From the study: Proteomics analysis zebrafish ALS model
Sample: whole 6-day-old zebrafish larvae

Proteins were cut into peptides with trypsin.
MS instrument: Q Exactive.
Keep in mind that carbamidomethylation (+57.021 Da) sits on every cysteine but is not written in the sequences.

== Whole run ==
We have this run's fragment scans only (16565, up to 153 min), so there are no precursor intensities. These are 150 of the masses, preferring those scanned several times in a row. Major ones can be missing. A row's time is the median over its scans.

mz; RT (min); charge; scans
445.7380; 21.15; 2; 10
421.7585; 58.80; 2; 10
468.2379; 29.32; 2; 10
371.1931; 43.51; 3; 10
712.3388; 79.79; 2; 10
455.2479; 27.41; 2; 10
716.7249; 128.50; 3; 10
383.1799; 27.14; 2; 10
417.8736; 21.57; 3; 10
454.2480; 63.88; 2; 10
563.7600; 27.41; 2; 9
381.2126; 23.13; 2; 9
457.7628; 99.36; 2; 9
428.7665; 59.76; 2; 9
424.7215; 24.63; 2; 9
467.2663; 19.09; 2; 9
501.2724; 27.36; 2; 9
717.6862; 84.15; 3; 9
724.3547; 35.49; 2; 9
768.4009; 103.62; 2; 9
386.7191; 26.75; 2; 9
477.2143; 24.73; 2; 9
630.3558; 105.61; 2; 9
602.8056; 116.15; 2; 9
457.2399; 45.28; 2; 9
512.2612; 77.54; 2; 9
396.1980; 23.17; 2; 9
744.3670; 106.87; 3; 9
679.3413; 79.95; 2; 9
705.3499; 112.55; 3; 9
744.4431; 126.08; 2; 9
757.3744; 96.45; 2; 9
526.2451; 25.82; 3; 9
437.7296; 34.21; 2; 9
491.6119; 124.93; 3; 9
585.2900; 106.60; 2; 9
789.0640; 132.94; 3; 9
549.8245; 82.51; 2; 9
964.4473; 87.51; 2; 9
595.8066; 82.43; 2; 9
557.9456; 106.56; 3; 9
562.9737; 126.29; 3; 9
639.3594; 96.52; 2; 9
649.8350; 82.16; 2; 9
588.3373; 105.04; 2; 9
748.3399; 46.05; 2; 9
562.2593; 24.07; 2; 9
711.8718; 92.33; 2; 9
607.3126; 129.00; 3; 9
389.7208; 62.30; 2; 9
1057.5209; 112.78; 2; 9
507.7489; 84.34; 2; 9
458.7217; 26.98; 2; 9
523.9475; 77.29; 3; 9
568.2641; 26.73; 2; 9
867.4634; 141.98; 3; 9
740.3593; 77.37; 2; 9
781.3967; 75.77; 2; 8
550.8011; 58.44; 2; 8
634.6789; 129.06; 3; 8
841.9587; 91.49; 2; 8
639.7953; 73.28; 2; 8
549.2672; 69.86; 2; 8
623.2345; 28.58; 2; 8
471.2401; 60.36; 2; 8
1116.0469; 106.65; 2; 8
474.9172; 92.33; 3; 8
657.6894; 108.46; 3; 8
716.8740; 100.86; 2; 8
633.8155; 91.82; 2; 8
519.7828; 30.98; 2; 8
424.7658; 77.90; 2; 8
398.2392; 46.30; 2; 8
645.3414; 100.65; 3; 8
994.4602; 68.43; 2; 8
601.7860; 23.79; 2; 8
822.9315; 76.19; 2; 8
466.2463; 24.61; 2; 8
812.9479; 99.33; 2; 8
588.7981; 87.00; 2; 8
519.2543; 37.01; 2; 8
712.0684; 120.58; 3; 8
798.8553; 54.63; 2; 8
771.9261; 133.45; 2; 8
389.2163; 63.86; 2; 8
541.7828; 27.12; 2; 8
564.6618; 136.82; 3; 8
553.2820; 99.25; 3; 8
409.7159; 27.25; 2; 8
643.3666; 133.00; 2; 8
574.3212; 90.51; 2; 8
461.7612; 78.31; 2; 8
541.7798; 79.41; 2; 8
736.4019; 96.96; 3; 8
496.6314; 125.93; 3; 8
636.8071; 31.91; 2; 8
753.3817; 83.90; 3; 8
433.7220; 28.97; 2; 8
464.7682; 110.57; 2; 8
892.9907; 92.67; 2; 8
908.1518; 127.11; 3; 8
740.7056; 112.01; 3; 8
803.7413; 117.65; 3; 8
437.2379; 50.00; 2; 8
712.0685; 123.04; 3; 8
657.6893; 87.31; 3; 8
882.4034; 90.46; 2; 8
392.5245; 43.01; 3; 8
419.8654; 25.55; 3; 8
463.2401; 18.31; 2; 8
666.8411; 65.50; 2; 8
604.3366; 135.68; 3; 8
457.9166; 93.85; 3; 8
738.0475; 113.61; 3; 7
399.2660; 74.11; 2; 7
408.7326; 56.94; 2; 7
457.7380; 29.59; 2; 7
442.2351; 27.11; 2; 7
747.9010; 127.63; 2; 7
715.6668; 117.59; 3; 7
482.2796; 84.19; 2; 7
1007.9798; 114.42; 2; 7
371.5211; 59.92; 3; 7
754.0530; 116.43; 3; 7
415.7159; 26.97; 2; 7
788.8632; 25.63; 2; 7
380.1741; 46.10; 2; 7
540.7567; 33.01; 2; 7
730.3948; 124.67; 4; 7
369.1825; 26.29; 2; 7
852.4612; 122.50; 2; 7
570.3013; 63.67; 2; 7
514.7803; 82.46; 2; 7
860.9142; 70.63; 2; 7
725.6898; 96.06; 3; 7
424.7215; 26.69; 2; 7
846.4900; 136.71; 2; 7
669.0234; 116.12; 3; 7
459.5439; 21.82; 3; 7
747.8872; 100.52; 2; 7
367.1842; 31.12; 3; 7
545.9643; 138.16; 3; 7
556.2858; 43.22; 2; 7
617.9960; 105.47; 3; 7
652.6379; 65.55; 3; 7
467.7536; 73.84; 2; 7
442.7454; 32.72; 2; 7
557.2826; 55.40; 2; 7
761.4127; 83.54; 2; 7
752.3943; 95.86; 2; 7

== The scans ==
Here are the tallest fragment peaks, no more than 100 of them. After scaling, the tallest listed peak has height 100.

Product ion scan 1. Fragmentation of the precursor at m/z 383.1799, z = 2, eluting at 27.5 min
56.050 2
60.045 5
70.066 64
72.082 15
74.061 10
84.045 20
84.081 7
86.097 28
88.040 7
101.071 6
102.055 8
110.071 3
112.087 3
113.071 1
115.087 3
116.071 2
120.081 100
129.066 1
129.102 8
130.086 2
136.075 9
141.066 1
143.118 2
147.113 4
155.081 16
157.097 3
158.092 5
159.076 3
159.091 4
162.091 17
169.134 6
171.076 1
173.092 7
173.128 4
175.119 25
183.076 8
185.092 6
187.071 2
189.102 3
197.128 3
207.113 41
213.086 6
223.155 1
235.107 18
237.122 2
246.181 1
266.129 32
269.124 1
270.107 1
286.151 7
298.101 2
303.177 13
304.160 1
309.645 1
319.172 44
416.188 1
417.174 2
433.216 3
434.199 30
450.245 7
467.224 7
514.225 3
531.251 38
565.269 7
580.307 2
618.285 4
Putative IDs:
- FSPDGSR (prob. 0.95)
Protein: WD repeat domain 1 (wdr1, Q7ZVQ3)
Explained peaks: 60.045 S immonium, 70.066 P immonium, 88.040 D immonium, 112.087 R-NH3 immonium, 120.081 F immonium, 157.097 int. SP-CO, 158.092 y1-NH3+, 175.119 y1+, 185.092 int. SP, 207.113 a2+, 213.086 int. PD, 235.107 b2+, 266.129 y5++, 270.107 int. PDG, 309.645 y6++, 319.172 y3+, 416.188 y4-H2O+, 417.174 y4-NH3+, 434.199 y4+, 514.225 y5-NH3+, 531.251 y5+, 618.285 y6+

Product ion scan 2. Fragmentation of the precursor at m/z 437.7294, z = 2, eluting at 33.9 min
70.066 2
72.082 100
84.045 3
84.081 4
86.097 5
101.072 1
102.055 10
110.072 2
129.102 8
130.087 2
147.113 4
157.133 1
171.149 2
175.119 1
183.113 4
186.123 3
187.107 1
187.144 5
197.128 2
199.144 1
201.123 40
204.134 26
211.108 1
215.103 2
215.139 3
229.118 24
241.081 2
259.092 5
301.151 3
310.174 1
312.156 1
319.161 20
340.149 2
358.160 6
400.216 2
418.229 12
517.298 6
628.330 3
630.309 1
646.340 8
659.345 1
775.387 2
Putative IDs:
- VEEVVDGK (prob. 0.99)
Protein: Type I cytokeratin, enveloping layer,-like (cyt1l, Q1LXJ7)
Explained peaks: 72.082 V immonium, 84.045 E-H2O immonium, 84.081 K-NH3 immonium, 102.055 E immonium, 129.102 y1-H2O+, 130.087 y1-NH3+, 147.113 y1+, 171.149 int. VV-CO, 186.123 y2-H2O+, 187.107 y2-NH3+, 199.144 int. VV, 201.123 a2+, 204.134 y2+, 211.108 b2-H2O+, 215.103 int. VD, 229.118 b2+, 241.081 int. EE-H2O, 259.092 int. EE, 301.151 y3-H2O+, 319.161 y3+, 340.149 b3-H2O+, 358.160 b3+, 400.216 y4-H2O+, 418.229 y4+, 517.298 y5+, 628.330 y6-H2O+, 646.340 y6+, 775.387 y7+

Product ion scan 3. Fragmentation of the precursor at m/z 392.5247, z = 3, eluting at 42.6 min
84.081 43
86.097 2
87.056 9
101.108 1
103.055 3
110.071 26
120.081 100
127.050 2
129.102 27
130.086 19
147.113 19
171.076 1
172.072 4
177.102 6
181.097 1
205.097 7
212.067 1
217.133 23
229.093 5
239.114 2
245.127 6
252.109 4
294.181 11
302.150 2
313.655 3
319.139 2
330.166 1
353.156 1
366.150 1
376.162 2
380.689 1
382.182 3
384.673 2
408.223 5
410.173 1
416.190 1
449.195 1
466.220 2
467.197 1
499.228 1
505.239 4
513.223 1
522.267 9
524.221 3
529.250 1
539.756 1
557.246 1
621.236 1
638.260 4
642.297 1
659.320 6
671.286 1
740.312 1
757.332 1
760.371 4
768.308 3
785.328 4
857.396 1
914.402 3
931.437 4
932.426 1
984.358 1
Putative IDs:
- PFGNTHNNFK (prob. 0.99)
Protein: creatine kinase (ckma, A2BHA3)
Explained peaks: 84.081 K-NH3 immonium, 87.056 N immonium, 101.108 K immonium, 110.071 H immonium, 120.081 F immonium, 129.102 y1-H2O+, 130.086 y1-NH3+, 147.113 y1+, 172.072 int. GN, 177.102 int. FG-CO, 205.097 int. FG, 217.133 a2+, 229.093 int. NN, 239.114 int. TH, 245.127 b2+, 252.109 int. HN, 294.181 y2+, 302.150 b3+, 319.139 b6-NH3++, 330.166 y5++, 353.156 int. NTH, 366.150 int. HNN, 376.162 b7-NH3++, 380.689 y6++, 384.673 b7++, 408.223 y3+, 416.190 b4+, 466.220 y8++, 467.197 int. NTHN, 499.228 b5-H2O+, 505.239 y4-NH3+, 513.223 int. HNNF, 522.267 y4+, 539.756 y9++, 642.297 y5-NH3+, 659.320 y5+, 760.371 y6+, 857.396 y7-NH3+, 914.402 y8-NH3+, 931.437 y8+

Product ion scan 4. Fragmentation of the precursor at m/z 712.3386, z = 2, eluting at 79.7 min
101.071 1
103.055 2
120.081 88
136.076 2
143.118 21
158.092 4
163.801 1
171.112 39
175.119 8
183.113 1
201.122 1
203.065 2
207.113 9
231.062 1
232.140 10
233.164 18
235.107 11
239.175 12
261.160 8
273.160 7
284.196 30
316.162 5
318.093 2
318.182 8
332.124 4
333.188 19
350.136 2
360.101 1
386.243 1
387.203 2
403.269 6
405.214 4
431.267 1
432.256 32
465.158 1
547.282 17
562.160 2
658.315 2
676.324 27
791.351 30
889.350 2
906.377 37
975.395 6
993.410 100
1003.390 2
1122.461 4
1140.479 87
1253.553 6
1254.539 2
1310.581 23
Putative IDs:
- IGIFSDDEDVTGR (prob. 0.99)
Protein: Calcium-transporting ATPase (atp2a1, Q642Z0)
Explained peaks: 120.081 F immonium, 143.118 a2+, 158.092 y1-NH3+, 171.112 b2+, 175.119 y1+, 183.113 int. VT-H2O, 201.122 int. VT, 203.065 int. SD, 207.113 int. FS-CO, 231.062 int. DD, 232.140 y2+, 233.164 int. IF-CO, 235.107 int. FS, 261.160 int. IF, 284.196 b3+, 316.162 y3-NH3+, 318.093 int. SDD, 318.182 int. GIF, 332.124 int. FSD-H2O, 333.188 y3+, 350.136 int. FSD, 360.101 int. DDE, 403.269 a4+, 405.214 int. GIFS, 431.267 b4+, 432.256 y4+, 465.158 int. FSDD, 547.282 y5+, 658.315 y6-H2O+, 676.324 y6+, 791.351 y7+, 889.350 y8-NH3+, 906.377 y8+, 975.395 y9-H2O+, 993.410 y9+, 1122.461 y10-H2O+, 1140.479 y10+, 1253.553 y11+, 1310.581 y12+

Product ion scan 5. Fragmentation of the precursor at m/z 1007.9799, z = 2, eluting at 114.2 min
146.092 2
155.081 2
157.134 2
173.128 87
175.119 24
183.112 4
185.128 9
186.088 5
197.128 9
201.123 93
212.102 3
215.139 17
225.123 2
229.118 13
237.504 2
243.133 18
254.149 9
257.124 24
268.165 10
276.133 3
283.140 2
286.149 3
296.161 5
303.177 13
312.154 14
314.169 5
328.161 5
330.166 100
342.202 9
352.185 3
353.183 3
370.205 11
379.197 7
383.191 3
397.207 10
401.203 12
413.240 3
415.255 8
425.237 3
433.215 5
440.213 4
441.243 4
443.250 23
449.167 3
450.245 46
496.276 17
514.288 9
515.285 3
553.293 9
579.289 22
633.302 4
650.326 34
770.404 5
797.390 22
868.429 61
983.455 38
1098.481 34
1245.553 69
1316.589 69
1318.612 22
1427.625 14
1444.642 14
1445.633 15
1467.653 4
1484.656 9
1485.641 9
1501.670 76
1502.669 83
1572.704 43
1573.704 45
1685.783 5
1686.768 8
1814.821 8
Putative IDs:
- TVELAGQAFDDAFAEFQR (prob. 0.99)
Protein: Myomesin-1 (myom1b, A0A8M6Z7G3)
Explained peaks: 157.134 int. LA-CO, 173.128 a2+, 175.119 y1+, 183.112 b2-H2O+, 185.128 int. LA, 186.088 int. GQ, 201.123 b2+, 215.139 int. EL-CO, 225.123 int. EL-H2O, 229.118 int. VE, 243.133 int. EL, 257.124 int. AGQ, 276.133 int. FQ, 286.149 y2-NH3+, 296.161 int. ELA-H2O, 303.177 y2+, 312.154 b3-H2O+, 314.169 int. ELA, 328.161 int. AGQA, 330.166 b3+, 342.202 int. VEL, 370.205 int. LAGQ, 413.240 int. VELA, 415.255 a4+, 425.237 b4-H2O+, 433.215 y3-NH3+, 443.250 b4+, 449.167 int. AFDD, 450.245 y3+, 496.276 b5-H2O+, 514.288 b5+, 553.293 b6-H2O+, 579.289 y4+, 633.302 y5-NH3+, 650.326 y5+, 770.404 b8+, 797.390 y6+, 868.429 y7+, 983.455 y8+, 1098.481 y9+, 1245.553 y10+, 1316.589 y11+, 1427.625 y12-NH3+, 1444.642 y12+, 1501.670 y13+, 1502.669 y13+ M+1, 1572.704 y14+, 1573.704 y14+ M+1, 1685.783 y15+, 1814.821 y16+

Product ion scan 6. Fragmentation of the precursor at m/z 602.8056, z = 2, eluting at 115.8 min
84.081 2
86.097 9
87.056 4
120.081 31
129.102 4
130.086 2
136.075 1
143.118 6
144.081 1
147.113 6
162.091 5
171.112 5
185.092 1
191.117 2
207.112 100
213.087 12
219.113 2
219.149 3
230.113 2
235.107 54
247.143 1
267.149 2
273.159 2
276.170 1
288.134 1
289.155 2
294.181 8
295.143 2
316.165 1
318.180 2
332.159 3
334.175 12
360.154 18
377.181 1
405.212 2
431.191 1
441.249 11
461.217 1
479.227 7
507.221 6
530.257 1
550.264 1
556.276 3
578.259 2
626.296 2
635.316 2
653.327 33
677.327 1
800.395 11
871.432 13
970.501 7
Putative IDs:
- SFVAFPDFFK (prob. 0.99)
Protein: Sucrase-isomaltase, intestinal (si, A0AC58HWA7)
Explained peaks: 84.081 K-NH3 immonium, 120.081 F immonium, 129.102 y1-H2O+, 130.086 y1-NH3+, 143.118 int. VA-CO, 147.113 y1+, 171.112 int. VA, 185.092 int. PD-CO, 191.117 int. AF-CO, 207.112 a2+, 213.087 int. PD, 219.113 int. AF, 219.149 int. FV-CO, 235.107 b2+, 247.143 int. FV, 267.149 int. FF-CO, 276.170 y2-H2O+, 294.181 y2+, 295.143 int. FF, 316.165 b3-H2O+, 318.180 int. FVA, 334.175 b3+, 360.154 int. FPD, 405.212 b4+, 431.191 int. AFPD, 441.249 y3+, 507.221 int. FPDF, 556.276 y4+, 635.316 y5-H2O+, 653.327 y5+, 800.395 y6+, 871.432 y7+, 970.501 y8+

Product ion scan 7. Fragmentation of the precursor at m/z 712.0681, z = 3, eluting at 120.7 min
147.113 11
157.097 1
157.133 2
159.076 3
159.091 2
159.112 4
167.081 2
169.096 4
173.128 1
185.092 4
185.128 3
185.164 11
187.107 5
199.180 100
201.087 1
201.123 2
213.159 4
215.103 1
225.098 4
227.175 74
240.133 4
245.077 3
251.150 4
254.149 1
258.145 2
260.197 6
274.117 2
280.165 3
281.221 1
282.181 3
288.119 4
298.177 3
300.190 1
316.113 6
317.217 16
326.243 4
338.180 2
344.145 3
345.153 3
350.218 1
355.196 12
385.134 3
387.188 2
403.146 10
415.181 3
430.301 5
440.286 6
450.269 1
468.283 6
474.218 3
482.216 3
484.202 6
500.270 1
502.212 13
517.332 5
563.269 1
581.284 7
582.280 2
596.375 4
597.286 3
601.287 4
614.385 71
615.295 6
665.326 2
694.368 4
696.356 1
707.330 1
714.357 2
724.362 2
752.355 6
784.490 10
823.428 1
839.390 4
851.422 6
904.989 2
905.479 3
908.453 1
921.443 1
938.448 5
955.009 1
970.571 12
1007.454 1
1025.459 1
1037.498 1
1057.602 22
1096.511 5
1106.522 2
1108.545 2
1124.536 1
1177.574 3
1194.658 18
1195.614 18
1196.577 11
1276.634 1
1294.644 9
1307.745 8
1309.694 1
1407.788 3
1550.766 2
Putative IDs:
- ILVSAEDVLHSWAVPSLGIK (prob. 0.99)
Protein: Cytochrome c oxidase subunit 2 (mt-co2, Q9MIY7)
Explained peaks: 147.113 y1+, 157.097 int. PS-CO, 159.076 int. SA, 159.091 W immonium, 159.112 y3++, 167.081 int. PS-H2O, 169.096 int. VS-H2O, 173.128 int. SL-CO, 185.092 int. PS, 185.164 int. LV-CO, 187.107 int. VS, 199.180 a2+, 201.087 int. AE, 201.123 int. SL, 213.159 int. LV, 215.103 int. DV, 225.098 int. HS, 227.175 b2+, 240.133 int. VSA-H2O, 245.077 int. ED, 251.150 int. LH, 258.145 int. VSA, 260.197 y2+, 274.117 int. SW, 280.165 int. PSL-H2O, 288.119 int. SAE, 298.177 int. PSL, 300.190 y3-NH3+, 316.113 int. AED, 317.217 y3+, 326.243 b3+, 338.180 int. LHS, 344.145 int. EDV, 345.153 int. SWA, 350.218 int. VLH, 355.196 int. AVPS, 387.188 int. VSAE, 403.146 int. SAED, 415.181 int. AEDV, 430.301 y4+, 468.283 int. PSLGI, 482.216 int. HSWA, 517.332 y5+, 596.375 y6-H2O+, 614.385 y6+, 784.490 y8+, 970.571 y9+, 1057.602 y10+, 1194.658 y11+, 1307.745 y12+

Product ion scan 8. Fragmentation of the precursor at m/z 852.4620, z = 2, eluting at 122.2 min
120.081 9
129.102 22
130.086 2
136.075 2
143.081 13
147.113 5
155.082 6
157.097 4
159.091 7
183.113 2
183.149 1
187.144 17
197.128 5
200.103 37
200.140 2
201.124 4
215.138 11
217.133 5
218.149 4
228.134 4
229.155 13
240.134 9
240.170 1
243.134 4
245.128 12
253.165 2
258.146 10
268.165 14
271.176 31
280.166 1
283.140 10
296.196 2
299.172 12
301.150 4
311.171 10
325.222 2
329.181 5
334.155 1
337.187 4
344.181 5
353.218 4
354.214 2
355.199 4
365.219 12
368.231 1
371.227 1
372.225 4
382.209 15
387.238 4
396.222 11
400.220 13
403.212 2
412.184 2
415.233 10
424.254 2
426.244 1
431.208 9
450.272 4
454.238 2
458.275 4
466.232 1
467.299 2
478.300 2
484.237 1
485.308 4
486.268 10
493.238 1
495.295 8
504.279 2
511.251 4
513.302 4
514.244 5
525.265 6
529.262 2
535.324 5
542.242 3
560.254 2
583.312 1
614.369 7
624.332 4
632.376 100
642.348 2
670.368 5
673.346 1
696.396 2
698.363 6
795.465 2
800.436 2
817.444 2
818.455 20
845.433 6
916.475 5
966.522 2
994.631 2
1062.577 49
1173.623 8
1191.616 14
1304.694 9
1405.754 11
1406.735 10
Putative IDs:
- AAGVTIEPFWPGLFAK (prob. 0.99)
Protein: Large ribosomal subunit protein P1 (rplp1, Q6P5K5)
Explained peaks: 120.081 F immonium, 129.102 y1-H2O+, 130.086 y1-NH3+, 143.081 b2+, 147.113 y1+, 155.082 int. PG, 157.097 int. GV, 159.091 W immonium, 187.144 int. TI-CO, 197.128 int. TI-H2O, 200.103 b3+, 200.140 y2-H2O+, 201.124 y2-NH3+, 215.138 int. TI, 217.133 int. PF-CO, 218.149 y2+, 228.134 int. AGV, 240.134 int. GVT-H2O, 243.134 int. IE, 245.128 int. PF, 258.146 int. GVT, 268.165 int. PGL, 271.176 a4+, 299.172 b4+, 329.181 int. AGVT, 334.155 int. FW, 344.181 int. TIE, 365.219 y3+, 371.227 int. GVTI, 372.225 a5+, 382.209 b5-H2O+, 400.220 b5+, 415.233 int. PGLF, 431.208 int. PFW, 478.300 y4+, 485.308 a6+, 486.268 int. PGLFA, 495.295 b6-H2O+, 513.302 b6+, 535.324 y5+, 560.254 int. EPFW, 624.332 b7-H2O+, 632.376 y6+, 642.348 b7+, 698.363 int. PFWPGL, 818.455 y7+, 1062.577 y9+, 1191.616 y10+, 1304.694 y11+, 1405.754 y12+

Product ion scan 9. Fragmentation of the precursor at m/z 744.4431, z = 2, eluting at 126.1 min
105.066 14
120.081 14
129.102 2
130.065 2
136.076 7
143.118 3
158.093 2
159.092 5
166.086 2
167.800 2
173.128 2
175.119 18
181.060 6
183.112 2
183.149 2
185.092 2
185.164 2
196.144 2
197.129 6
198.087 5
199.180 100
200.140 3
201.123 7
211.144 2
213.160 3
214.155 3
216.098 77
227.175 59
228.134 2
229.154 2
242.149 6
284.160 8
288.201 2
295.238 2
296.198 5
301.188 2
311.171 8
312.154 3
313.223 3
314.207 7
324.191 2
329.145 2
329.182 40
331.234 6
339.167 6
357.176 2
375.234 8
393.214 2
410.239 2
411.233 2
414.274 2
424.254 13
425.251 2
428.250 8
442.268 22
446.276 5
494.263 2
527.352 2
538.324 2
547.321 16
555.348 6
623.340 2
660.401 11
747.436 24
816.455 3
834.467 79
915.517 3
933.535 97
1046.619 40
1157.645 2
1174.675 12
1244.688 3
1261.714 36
Putative IDs:
- LISQIVSSITASLR (prob. 0.99)
Protein: a variant or close relative of Tubulin alpha chain (si:ch211-114n24.6, E7F244)
Explained peaks: 158.093 y1-NH3+, 173.128 int. IS-CO, 175.119 y1+, 183.112 int. IS-H2O, 185.164 int. IV-CO, 198.087 int. SQ-H2O, 199.180 a2+, 201.123 int. IS, 213.160 int. IV, 214.155 int. QI-CO, 216.098 int. SQ, 227.175 b2+, 242.149 int. QI, 288.201 y2+, 296.198 b3-H2O+, 311.171 int. ISQ-H2O, 314.207 b3+, 329.182 int. ISQ, 375.234 y3+, 414.274 a4+, 424.254 b4-H2O+, 428.250 int. SQIV, 442.268 b4+, 446.276 y4+, 527.352 a5+, 538.324 b5-NH3+, 547.321 y5+, 555.348 b5+, 660.401 y6+, 747.436 y7+, 816.455 y8-H2O+, 834.467 y8+, 915.517 y9-H2O+, 933.535 y9+, 1046.619 y10+, 1157.645 y11-NH3+, 1174.675 y11+, 1244.688 y12-NH3+, 1261.714 y12+

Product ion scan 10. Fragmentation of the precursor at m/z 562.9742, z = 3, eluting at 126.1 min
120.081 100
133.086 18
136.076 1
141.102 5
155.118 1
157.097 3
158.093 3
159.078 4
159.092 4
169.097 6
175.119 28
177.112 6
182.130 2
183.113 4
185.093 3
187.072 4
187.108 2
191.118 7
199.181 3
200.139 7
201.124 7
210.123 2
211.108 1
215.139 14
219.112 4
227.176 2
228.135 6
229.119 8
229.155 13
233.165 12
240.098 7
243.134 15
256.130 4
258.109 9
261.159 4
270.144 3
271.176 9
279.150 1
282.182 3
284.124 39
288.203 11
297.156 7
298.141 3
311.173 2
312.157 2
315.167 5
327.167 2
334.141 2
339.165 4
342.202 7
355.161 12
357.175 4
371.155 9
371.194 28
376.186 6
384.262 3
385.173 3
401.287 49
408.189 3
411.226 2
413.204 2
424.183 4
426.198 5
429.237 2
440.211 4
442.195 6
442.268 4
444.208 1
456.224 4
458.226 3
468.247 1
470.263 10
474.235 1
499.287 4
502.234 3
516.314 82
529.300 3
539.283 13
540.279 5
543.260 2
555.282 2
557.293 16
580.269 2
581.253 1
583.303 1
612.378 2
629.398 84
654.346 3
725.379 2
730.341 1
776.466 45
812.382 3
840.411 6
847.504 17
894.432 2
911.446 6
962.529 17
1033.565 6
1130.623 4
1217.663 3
Putative IDs:
- IEQVSPADAFLDLIR (prob. 0.99)
Protein: Amino acid transporter (slc1a3b, D7RVS0)
Explained peaks: 120.081 F immonium, 141.102 int. PA-CO, 157.097 int. SP-CO, 158.093 y1-NH3+, 159.078 int. AD-CO, 169.097 int. PA, 175.119 y1+, 185.093 int. SP, 187.072 int. AD, 187.108 int. VS, 191.118 int. AF-CO, 199.181 int. LI-CO, 200.139 int. QV-CO, 201.124 int. LD-CO, 215.139 a2+, 219.112 int. AF, 227.176 int. LI, 228.135 int. QV, 229.119 int. LD, 233.165 int. FL-CO, 240.098 int. EQ-H2O, 243.134 b2+, 256.130 int. SPA, 258.109 int. EQ, 261.159 int. FL, 271.176 y2-NH3+, 284.124 int. PAD, 288.203 y2+, 297.156 int. QVS-H2O, 315.167 int. QVS, 334.141 int. DAF, 339.165 int. EQV-H2O, 342.202 int. LDL, 355.161 int. PADA, 357.175 int. EQV, 371.155 int. SPAD, 371.194 b3+, 376.186 int. FLD, 384.262 y3-NH3+, 401.287 y3+, 442.268 a4+, 444.208 int. EQVS, 470.263 b4+, 499.287 y4-NH3+, 516.314 y4+, 529.300 a5+, 539.283 b5-H2O+, 557.293 b5+, 612.378 y5-NH3+, 629.398 y5+, 654.346 b6+, 725.379 b7+, 776.466 y6+, 840.411 b8+, 847.504 y7+, 911.446 b9+, 962.529 y8+, 1033.565 y9+, 1130.623 y10+, 1217.663 y11+

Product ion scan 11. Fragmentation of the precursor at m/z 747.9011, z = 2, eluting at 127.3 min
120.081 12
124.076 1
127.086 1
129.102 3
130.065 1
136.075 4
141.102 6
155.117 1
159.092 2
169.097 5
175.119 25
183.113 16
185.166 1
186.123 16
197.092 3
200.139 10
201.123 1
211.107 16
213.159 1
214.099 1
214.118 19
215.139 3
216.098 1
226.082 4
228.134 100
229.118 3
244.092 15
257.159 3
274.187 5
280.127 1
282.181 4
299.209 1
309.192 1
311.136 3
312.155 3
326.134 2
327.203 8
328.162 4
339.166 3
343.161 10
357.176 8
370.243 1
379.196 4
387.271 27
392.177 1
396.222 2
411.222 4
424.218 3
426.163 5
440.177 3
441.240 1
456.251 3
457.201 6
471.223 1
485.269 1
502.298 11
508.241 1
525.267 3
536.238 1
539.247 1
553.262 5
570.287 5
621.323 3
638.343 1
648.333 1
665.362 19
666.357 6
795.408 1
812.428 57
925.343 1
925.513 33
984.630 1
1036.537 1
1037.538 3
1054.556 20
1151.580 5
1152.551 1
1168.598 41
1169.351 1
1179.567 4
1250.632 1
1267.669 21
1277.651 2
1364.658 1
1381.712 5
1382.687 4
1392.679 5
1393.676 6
Putative IDs:
- INVNEIFYDLVR (prob. 0.99)
Protein: Ras-related protein Rap-1b (rap1b, Q6TEN1)
Explained peaks: 120.081 F immonium, 136.075 Y immonium, 175.119 y1+, 185.166 int. LV-CO, 186.123 int. NV-CO, 200.139 a2+, 201.123 int. DL-CO, 211.107 b2-NH3+, 213.159 int. LV, 214.118 int. NV, 216.098 int. NE-CO, 226.082 int. NE-H2O, 228.134 b2+, 229.118 int. DL, 244.092 int. NE, 257.159 y2-NH3+, 274.187 y2+, 299.209 a3+, 309.192 b3-H2O+, 311.136 int. FY, 327.203 b3+, 328.162 int. NVN, 339.166 int. NEI-H2O, 343.161 int. VNE, 357.176 int. NEI, 370.243 y3-NH3+, 387.271 y3+, 424.218 b4-NH3+, 426.163 int. FYD, 441.240 b4+, 457.201 int. NVNE, 485.269 y4-NH3+, 502.298 y4+, 539.247 int. IFYD, 553.262 b5-NH3+, 570.287 b5+, 648.333 y5-NH3+, 665.362 y5+, 795.408 y6-NH3+, 812.428 y6+, 925.513 y7+, 1036.537 y8-H2O+, 1037.538 y8-NH3+, 1054.556 y8+, 1151.580 y9-NH3+, 1168.598 y9+, 1250.632 y10-NH3+, 1267.669 y10+, 1381.712 y11+

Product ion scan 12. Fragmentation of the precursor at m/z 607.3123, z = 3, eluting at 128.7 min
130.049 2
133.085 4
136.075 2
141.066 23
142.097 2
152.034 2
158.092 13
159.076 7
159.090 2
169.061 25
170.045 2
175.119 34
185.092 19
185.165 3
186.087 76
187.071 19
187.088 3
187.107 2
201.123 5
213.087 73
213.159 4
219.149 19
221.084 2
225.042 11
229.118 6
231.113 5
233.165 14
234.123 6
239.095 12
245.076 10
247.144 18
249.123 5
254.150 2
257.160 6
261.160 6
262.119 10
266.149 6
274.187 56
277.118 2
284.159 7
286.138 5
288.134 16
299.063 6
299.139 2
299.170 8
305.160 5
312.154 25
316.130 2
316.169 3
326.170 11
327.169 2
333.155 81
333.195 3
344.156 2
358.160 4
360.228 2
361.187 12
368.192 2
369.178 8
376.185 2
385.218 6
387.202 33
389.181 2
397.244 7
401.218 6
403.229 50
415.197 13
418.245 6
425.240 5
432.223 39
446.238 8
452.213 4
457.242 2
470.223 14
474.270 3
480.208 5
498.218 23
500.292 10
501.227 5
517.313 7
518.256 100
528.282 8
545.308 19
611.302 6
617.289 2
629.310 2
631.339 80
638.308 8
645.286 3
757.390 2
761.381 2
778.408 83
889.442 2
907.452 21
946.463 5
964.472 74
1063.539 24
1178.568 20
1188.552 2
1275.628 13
Putative IDs:
- ANFVLPDVGEFLDEVR (prob. 0.99)
Protein: Heterogeneous nuclear ribonucleoprotein U-like protein 1 (hnrnpul1l, A0A8M1RF06)
Explained peaks: 158.092 a2+, 159.076 int. GE-CO, 169.061 b2-NH3+, 175.119 y1+, 185.092 int. PD-CO, 185.165 int. VL-CO, 186.087 b2+, 187.071 int. GE, 201.123 int. LD-CO, 213.087 int. PD, 213.159 int. VL, 219.149 int. FV-CO, 229.118 int. LD, 233.165 int. FL-CO, 234.123 int. NF-CO, 245.076 int. DE, 247.144 int. FV, 249.123 int. EF-CO, 257.160 y2-NH3+, 261.160 int. FL, 262.119 int. NF, 274.187 y2+, 277.118 int. EF, 286.138 int. VGE, 305.160 a3+, 312.154 int. PDV, 316.130 b3-NH3+, 326.170 int. LPD, 333.155 b3+, 358.160 int. LDE, 360.228 int. FVL, 361.187 int. NFV, 369.178 int. PDVG, 376.185 int. FLD, 385.218 y3-H2O+, 403.229 y3+, 415.197 b4-NH3+, 425.240 int. VLPD, 432.223 b4+, 474.270 int. NFVL, 498.218 int. PDVGE, 501.227 y4-NH3+, 517.313 a5+, 518.256 y4+, 528.282 b5-NH3+, 545.308 b5+, 629.310 y11-H2O++, 631.339 y5+, 638.308 y11++, 645.286 int. PDVGEF, 757.390 b7+, 761.381 y6-NH3+, 778.408 y6+, 889.442 y7-H2O+, 907.452 y7+, 946.463 y8-H2O+, 964.472 y8+, 1063.539 y9+, 1178.568 y10+, 1275.628 y11+

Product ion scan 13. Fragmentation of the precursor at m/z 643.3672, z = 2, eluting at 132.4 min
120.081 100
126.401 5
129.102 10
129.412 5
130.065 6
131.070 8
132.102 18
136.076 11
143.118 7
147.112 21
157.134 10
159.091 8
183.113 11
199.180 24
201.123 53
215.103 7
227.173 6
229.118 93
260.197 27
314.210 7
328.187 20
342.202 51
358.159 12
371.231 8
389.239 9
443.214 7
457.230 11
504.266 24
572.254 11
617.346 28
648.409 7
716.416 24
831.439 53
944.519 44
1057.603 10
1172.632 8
Putative IDs:
- LDILDVLDEIK (prob. 0.99)
Protein: Adenylosuccinate synthetase isozyme 1 (adss1, Q6NSN5)
Explained peaks: 129.102 y1-H2O+, 147.112 y1+, 199.180 int. IL-CO, 201.123 a2+, 215.103 int. DV, 227.173 int. IL, 229.118 b2+, 260.197 y2+, 314.210 a3+, 328.187 int. LDV, 342.202 b3+, 358.159 int. LDE, 371.231 y3-H2O+, 389.239 y3+, 443.214 int. DVLD, 457.230 int. DILD, 504.266 y4+, 617.346 y5+, 716.416 y6+, 831.439 y7+, 944.519 y8+, 1057.603 y9+, 1172.632 y10+

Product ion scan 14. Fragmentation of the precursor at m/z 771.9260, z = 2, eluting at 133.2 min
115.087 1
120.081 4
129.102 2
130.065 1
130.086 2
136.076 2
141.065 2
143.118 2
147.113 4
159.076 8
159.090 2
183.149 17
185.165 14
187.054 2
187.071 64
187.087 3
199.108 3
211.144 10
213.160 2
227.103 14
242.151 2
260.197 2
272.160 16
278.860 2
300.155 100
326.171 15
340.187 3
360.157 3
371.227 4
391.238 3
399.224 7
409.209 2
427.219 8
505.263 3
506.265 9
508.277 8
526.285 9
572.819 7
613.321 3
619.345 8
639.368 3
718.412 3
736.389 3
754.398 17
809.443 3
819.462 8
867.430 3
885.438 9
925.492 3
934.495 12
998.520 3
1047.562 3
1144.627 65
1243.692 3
Putative IDs:
- GELVPLDTVLDMIK (prob. 0.99)
Protein: Adenylate kinase isoenzyme 1 isoform X1 (ak1, A0AC58JIH8)
Explained peaks: 129.102 y1-H2O+, 130.086 y1-NH3+, 147.113 y1+, 159.076 a2+, 183.149 int. PL-CO, 185.165 int. LV-CO, 187.071 b2+, 211.144 int. PL, 213.160 int. LV, 260.197 y2+, 272.160 a3+, 300.155 b3+, 326.171 int. PLD, 360.157 int. LDM, 371.227 a4+, 391.238 y3+, 399.224 b4+, 427.219 int. PLDT, 506.265 y4+, 526.285 int. PLDTV, 572.819 y10++, 619.345 y5+, 639.368 int. PLDTVL, 718.412 y6+, 819.462 y7+, 934.495 y8+, 1047.562 y9+, 1144.627 y10+, 1243.692 y11+

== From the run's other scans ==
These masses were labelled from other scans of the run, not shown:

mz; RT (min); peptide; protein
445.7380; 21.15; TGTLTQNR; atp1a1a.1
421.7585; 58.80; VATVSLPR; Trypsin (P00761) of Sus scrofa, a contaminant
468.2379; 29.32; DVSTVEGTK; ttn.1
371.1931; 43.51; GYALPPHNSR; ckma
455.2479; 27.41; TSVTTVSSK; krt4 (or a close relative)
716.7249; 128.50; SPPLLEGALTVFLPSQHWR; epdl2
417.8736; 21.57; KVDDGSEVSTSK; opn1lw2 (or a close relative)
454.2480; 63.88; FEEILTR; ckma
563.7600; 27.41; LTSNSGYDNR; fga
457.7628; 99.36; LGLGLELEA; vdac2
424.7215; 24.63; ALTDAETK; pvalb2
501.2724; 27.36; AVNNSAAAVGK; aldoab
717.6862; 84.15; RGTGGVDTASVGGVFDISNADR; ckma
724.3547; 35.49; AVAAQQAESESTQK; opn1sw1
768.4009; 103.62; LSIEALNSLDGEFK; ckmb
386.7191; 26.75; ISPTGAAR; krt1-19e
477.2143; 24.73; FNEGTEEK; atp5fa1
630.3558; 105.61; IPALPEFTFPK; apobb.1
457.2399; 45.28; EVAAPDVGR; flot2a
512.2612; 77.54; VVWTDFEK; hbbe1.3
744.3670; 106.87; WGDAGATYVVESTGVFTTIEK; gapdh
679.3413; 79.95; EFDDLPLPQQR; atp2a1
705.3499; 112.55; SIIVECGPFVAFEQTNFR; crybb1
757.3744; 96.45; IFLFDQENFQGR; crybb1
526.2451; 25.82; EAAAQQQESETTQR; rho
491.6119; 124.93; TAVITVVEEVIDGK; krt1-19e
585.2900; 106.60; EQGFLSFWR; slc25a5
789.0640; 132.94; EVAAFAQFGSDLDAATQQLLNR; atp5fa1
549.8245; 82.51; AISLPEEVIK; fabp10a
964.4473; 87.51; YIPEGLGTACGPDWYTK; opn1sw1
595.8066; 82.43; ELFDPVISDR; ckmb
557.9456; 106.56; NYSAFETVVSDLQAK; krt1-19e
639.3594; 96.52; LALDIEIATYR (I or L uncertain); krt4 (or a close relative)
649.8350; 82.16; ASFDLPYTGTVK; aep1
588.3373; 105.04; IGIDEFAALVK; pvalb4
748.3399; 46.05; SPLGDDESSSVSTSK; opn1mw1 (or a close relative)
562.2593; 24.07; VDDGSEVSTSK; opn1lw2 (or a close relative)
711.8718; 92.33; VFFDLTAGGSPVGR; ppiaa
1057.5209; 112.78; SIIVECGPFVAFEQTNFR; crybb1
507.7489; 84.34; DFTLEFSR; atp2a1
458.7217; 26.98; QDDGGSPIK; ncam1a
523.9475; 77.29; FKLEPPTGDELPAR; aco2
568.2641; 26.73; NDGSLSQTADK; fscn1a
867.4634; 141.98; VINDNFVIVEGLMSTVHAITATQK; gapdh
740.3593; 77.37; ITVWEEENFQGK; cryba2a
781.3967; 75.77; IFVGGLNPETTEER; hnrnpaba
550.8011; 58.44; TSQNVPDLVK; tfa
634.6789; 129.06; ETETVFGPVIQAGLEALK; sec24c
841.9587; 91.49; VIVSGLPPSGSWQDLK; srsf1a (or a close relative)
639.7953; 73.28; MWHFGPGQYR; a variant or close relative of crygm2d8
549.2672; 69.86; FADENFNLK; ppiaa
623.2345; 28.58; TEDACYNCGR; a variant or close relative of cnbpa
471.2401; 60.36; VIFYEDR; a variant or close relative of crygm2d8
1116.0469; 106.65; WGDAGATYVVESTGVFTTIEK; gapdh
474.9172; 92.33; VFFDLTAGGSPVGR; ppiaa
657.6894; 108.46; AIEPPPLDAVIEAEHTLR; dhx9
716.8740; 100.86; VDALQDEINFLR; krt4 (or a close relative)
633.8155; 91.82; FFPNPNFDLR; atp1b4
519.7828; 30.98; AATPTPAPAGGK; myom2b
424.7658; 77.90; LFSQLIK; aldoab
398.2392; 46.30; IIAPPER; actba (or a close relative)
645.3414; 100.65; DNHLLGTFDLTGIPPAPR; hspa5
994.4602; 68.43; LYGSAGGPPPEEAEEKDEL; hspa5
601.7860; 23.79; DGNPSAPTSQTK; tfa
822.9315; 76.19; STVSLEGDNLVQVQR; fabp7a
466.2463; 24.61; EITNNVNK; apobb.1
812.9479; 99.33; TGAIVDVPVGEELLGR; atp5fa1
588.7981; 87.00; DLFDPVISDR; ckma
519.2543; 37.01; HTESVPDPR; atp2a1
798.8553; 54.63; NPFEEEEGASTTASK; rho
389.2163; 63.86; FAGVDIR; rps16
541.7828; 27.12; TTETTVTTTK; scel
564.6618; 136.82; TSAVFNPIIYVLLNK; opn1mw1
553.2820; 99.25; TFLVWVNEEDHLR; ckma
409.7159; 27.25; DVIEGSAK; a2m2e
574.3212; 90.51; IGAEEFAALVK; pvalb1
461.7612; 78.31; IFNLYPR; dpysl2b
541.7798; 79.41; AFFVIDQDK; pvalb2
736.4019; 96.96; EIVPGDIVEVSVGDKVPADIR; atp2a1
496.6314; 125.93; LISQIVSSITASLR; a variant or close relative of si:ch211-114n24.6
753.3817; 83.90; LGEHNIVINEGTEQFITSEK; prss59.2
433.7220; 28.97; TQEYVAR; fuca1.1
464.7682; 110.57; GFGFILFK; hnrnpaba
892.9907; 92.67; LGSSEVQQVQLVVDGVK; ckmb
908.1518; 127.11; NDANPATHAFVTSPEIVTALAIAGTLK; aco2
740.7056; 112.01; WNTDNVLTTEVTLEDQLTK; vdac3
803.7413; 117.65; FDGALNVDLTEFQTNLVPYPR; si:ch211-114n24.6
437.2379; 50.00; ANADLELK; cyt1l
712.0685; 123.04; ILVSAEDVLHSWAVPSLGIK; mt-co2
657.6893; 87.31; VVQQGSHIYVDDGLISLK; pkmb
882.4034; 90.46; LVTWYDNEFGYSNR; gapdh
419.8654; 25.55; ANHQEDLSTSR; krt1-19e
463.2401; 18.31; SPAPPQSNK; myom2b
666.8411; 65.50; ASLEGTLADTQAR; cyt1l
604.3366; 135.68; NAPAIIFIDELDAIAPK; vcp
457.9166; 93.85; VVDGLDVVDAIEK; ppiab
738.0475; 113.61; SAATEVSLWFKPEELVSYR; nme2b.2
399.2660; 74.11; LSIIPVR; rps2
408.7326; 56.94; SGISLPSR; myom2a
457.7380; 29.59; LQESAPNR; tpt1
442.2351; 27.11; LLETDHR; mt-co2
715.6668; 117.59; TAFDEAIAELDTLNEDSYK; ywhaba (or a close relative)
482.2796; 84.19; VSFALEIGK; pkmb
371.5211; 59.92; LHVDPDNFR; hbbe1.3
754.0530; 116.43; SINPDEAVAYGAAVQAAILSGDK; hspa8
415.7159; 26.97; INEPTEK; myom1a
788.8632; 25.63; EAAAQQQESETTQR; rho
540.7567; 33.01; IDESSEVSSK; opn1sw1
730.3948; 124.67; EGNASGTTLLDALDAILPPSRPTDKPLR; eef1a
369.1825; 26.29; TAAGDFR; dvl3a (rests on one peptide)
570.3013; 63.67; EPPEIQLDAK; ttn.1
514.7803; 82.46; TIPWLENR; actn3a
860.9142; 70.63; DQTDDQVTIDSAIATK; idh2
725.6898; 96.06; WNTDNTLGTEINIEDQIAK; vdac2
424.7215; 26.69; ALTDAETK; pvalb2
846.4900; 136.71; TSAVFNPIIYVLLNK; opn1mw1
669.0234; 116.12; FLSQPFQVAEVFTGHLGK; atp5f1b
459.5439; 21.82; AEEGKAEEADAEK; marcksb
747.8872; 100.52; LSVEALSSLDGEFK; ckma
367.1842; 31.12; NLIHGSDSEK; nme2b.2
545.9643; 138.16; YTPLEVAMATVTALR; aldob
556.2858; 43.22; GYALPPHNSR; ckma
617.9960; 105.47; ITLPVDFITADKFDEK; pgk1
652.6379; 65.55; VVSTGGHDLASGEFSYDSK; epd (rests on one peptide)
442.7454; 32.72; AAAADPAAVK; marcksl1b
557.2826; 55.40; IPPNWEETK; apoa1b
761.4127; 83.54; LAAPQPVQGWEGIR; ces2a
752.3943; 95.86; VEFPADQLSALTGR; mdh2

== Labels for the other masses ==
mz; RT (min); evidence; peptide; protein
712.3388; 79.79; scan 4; IGIFSDDEDVTGR; atp2a1
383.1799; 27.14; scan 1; FSPDGSR; wdr1
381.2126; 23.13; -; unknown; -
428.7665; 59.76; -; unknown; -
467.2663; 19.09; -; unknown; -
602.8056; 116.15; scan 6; SFVAFPDFFK; Sucrase-isomaltase, intestinal (A0AC58HWA7)
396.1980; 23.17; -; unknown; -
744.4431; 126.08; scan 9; LISQIVSSITASLR; a variant or close relative of si:ch211-114n24.6
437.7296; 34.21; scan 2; VEEVVDGK; cyt1l
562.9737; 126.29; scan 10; IEQVSPADAFLDLIR; slc1a3b
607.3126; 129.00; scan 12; ANFVLPDVGEFLDEVR; hnrnpul1l
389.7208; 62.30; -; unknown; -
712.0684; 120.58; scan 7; ILVSAEDVLHSWAVPSLGIK; mt-co2
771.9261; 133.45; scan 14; GELVPLDTVLDMIK; ak1
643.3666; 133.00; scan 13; LDILDVLDEIK; adss1
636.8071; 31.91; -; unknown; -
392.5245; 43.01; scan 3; PFGNTHNNFK; ckma
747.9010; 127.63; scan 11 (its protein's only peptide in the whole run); INVNEIFYDLVR; rap1b (rests on one peptide)
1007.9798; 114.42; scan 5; TVELAGQAFDDAFAEFQR; myom1b
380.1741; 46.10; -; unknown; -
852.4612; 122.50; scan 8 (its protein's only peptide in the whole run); AAGVTIEPFWPGLFAK; rplp1 (rests on one peptide)
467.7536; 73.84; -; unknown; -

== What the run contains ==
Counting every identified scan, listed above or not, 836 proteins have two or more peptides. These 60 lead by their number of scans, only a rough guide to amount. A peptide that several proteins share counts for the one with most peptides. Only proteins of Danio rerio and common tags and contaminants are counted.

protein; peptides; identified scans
Titin isoform X4 (ttn.1, A0AC58GHI6); 414; 1008
Titin isoform X1 (ttn.2, A0AC58GHF7); 309; 645
Calcium-transporting ATPase (atp2a1, Q642Z0); 53; 341
creatine kinase (ckma, A2BHA3); 18; 257
Apolipoprotein Bb, tandem duplicate 1 isoform X1 (apobb.1, A0A8M2B7H0); 76; 227
Type I cytokeratin, enveloping layer,-like (cyt1l, Q1LXJ7); 34; 132
Crystallin gamma EM2-8 (crygm2d8, Q6DGX6); 10; 131
Myomesin 2a (myom2a, E7EYE1); 37; 127
Alpha-2 macroglobulin-like protein (a2m2e, B8QSI4); 41; 125
Actin, cytoplasmic 1 (actba, Q7ZVI7) (or a close relative); 18; 125
Tubulin alpha chain (si:ch211-114n24.6, E7F244); 18; 119
Keratin 4 (krt4, F1QK60); 31; 118
Sodium/potassium-transporting ATPase subunit alpha (atp1a1a.1, Q9DGL6); 40; 116
Aconitate hydratase, mitochondrial (aco2, Q6PEI6); 26; 116
Filamin-A isoform X1 (flna, A0A8M3AYA1); 46; 113
Heat shock cognate 71 kDa protein (hspa8, Q90473); 27; 112
Glyceraldehyde-3-phosphate dehydrogenase (gapdh, Q5XJ10); 14; 110
Myomesin-2 isoform X1 (myom2b, A0AC58H3X5); 30; 108
Si:dkeyp-113d7.4 protein (krt1-19e, Q1JQ08); 18; 104
Tubulin beta chain (tubb4b, Q6P5M9); 17; 99
Myomesin 1A (skelemin) (myom1a, A0A8M1NUG4); 32; 96
Parvalbumin-2 (pvalb2, Q9I8V0); 13; 95
Fructose-bisphosphate aldolase (aldoab, Q6P043); 22; 94
Isocitrate dehydrogenase [NADP] (idh2, Q7ZUP6); 18; 93
creatine kinase (ckmb, A8E5L0); 9; 88
Parvalbumin (pvalb1, Q804W0); 6; 81
Peptidyl-prolyl cis-trans isomerase (ppiaa, A0A8M1PHT1); 7; 80
Elongation factor 2b (eef2b, Q6P3J5); 18; 75
Serotransferrin (tfa, B8JL43); 21; 74
Nucleoside diphosphate kinase (nme2b.2, Q7SXL4); 12; 73
Peptidyl-prolyl cis-trans isomerase (ppiab, Q6PC53); 6; 73
Beta-crystallin B1 (crybb1, Q6DGZ8); 7; 72
Opsin-1, short-wave-sensitive 1 (opn1sw1, Q9W6A9); 7; 70
ADP/ATP translocase (slc25a5, Q8JHI0); 15; 67
Endoplasmic reticulum chaperone BIP (hspa5, Q7SZD3); 14; 67
Pyruvate kinase (pkmb, A0A8M2BA79); 12; 67
Polyubiquitin-C (si:ch211-202a12.4, A0AC58JLK5); 5; 65
Non-selective voltage-gated ion channel VDAC2 (vdac2, Q8AWD0); 13; 64
ATP synthase subunit alpha (atp5fa1, Q08BA1); 13; 61
ATP synthase subunit beta (atp5f1b, A8WGC6); 13; 59
Elongation factor 1-alpha (eef1a, Q92005); 9; 56
Embryonic 1 beta-globin (hbbe1.3, O93548); 9; 56
Adenylosuccinate synthetase isozyme 1 (adss1, Q6NSN5); 11; 55
Dihydropyrimidinase-related protein 2b isoform X1 (dpysl2b, A0AC58GKC7); 18; 54
Small ribosomal subunit protein RACK1 (gnb2l1, O42248); 17; 54
Carboxylic ester hydrolase (ces2a, Q08BF1); 16; 53
Red-sensitive opsin-2 (opn1lw2, Q8AYN0); 6; 52
Myomesin-1 (myom1b, A0A8M6Z7G3); 17; 50
Actinin alpha 3a (actn3a, Q7SYD3); 18; 49
phosphoenolpyruvate carboxykinase (GTP) (pck2, Q6P3H6); 14; 47
Uncharacterized protein ces2b (ces2b, A0A8M9PZ17); 12; 47
aldehyde dehydrogenase (NAD(+)) (aldh2.1, Q7SXU3); 13; 43
Small ribosomal subunit protein uS5 (rps2, Q6NWC3); 11; 41
Fascin (fscn1a, Q08C47); 12; 40
Dihydrolipoyl dehydrogenase (dldh, Q803L1); 10; 40
Non-selective voltage-gated ion channel VDAC3 (vdac3, B0R197); 9; 40
Serine (Or cysteine) proteinase inhibitor, clade A (Alpha-1 antiproteinase, antitrypsin), member 1, like precursor (serpina1l, A0A8N7V0N1); 7; 39
Green-sensitive opsin-1 (opn1mw1, Q9W6A5); 5; 39
Malate dehydrogenase (mdh2, Q7T334); 12; 38
Heterogeneous nuclear ribonucleoprotein A/B (hnrnpaba, Q6NYU8); 6; 38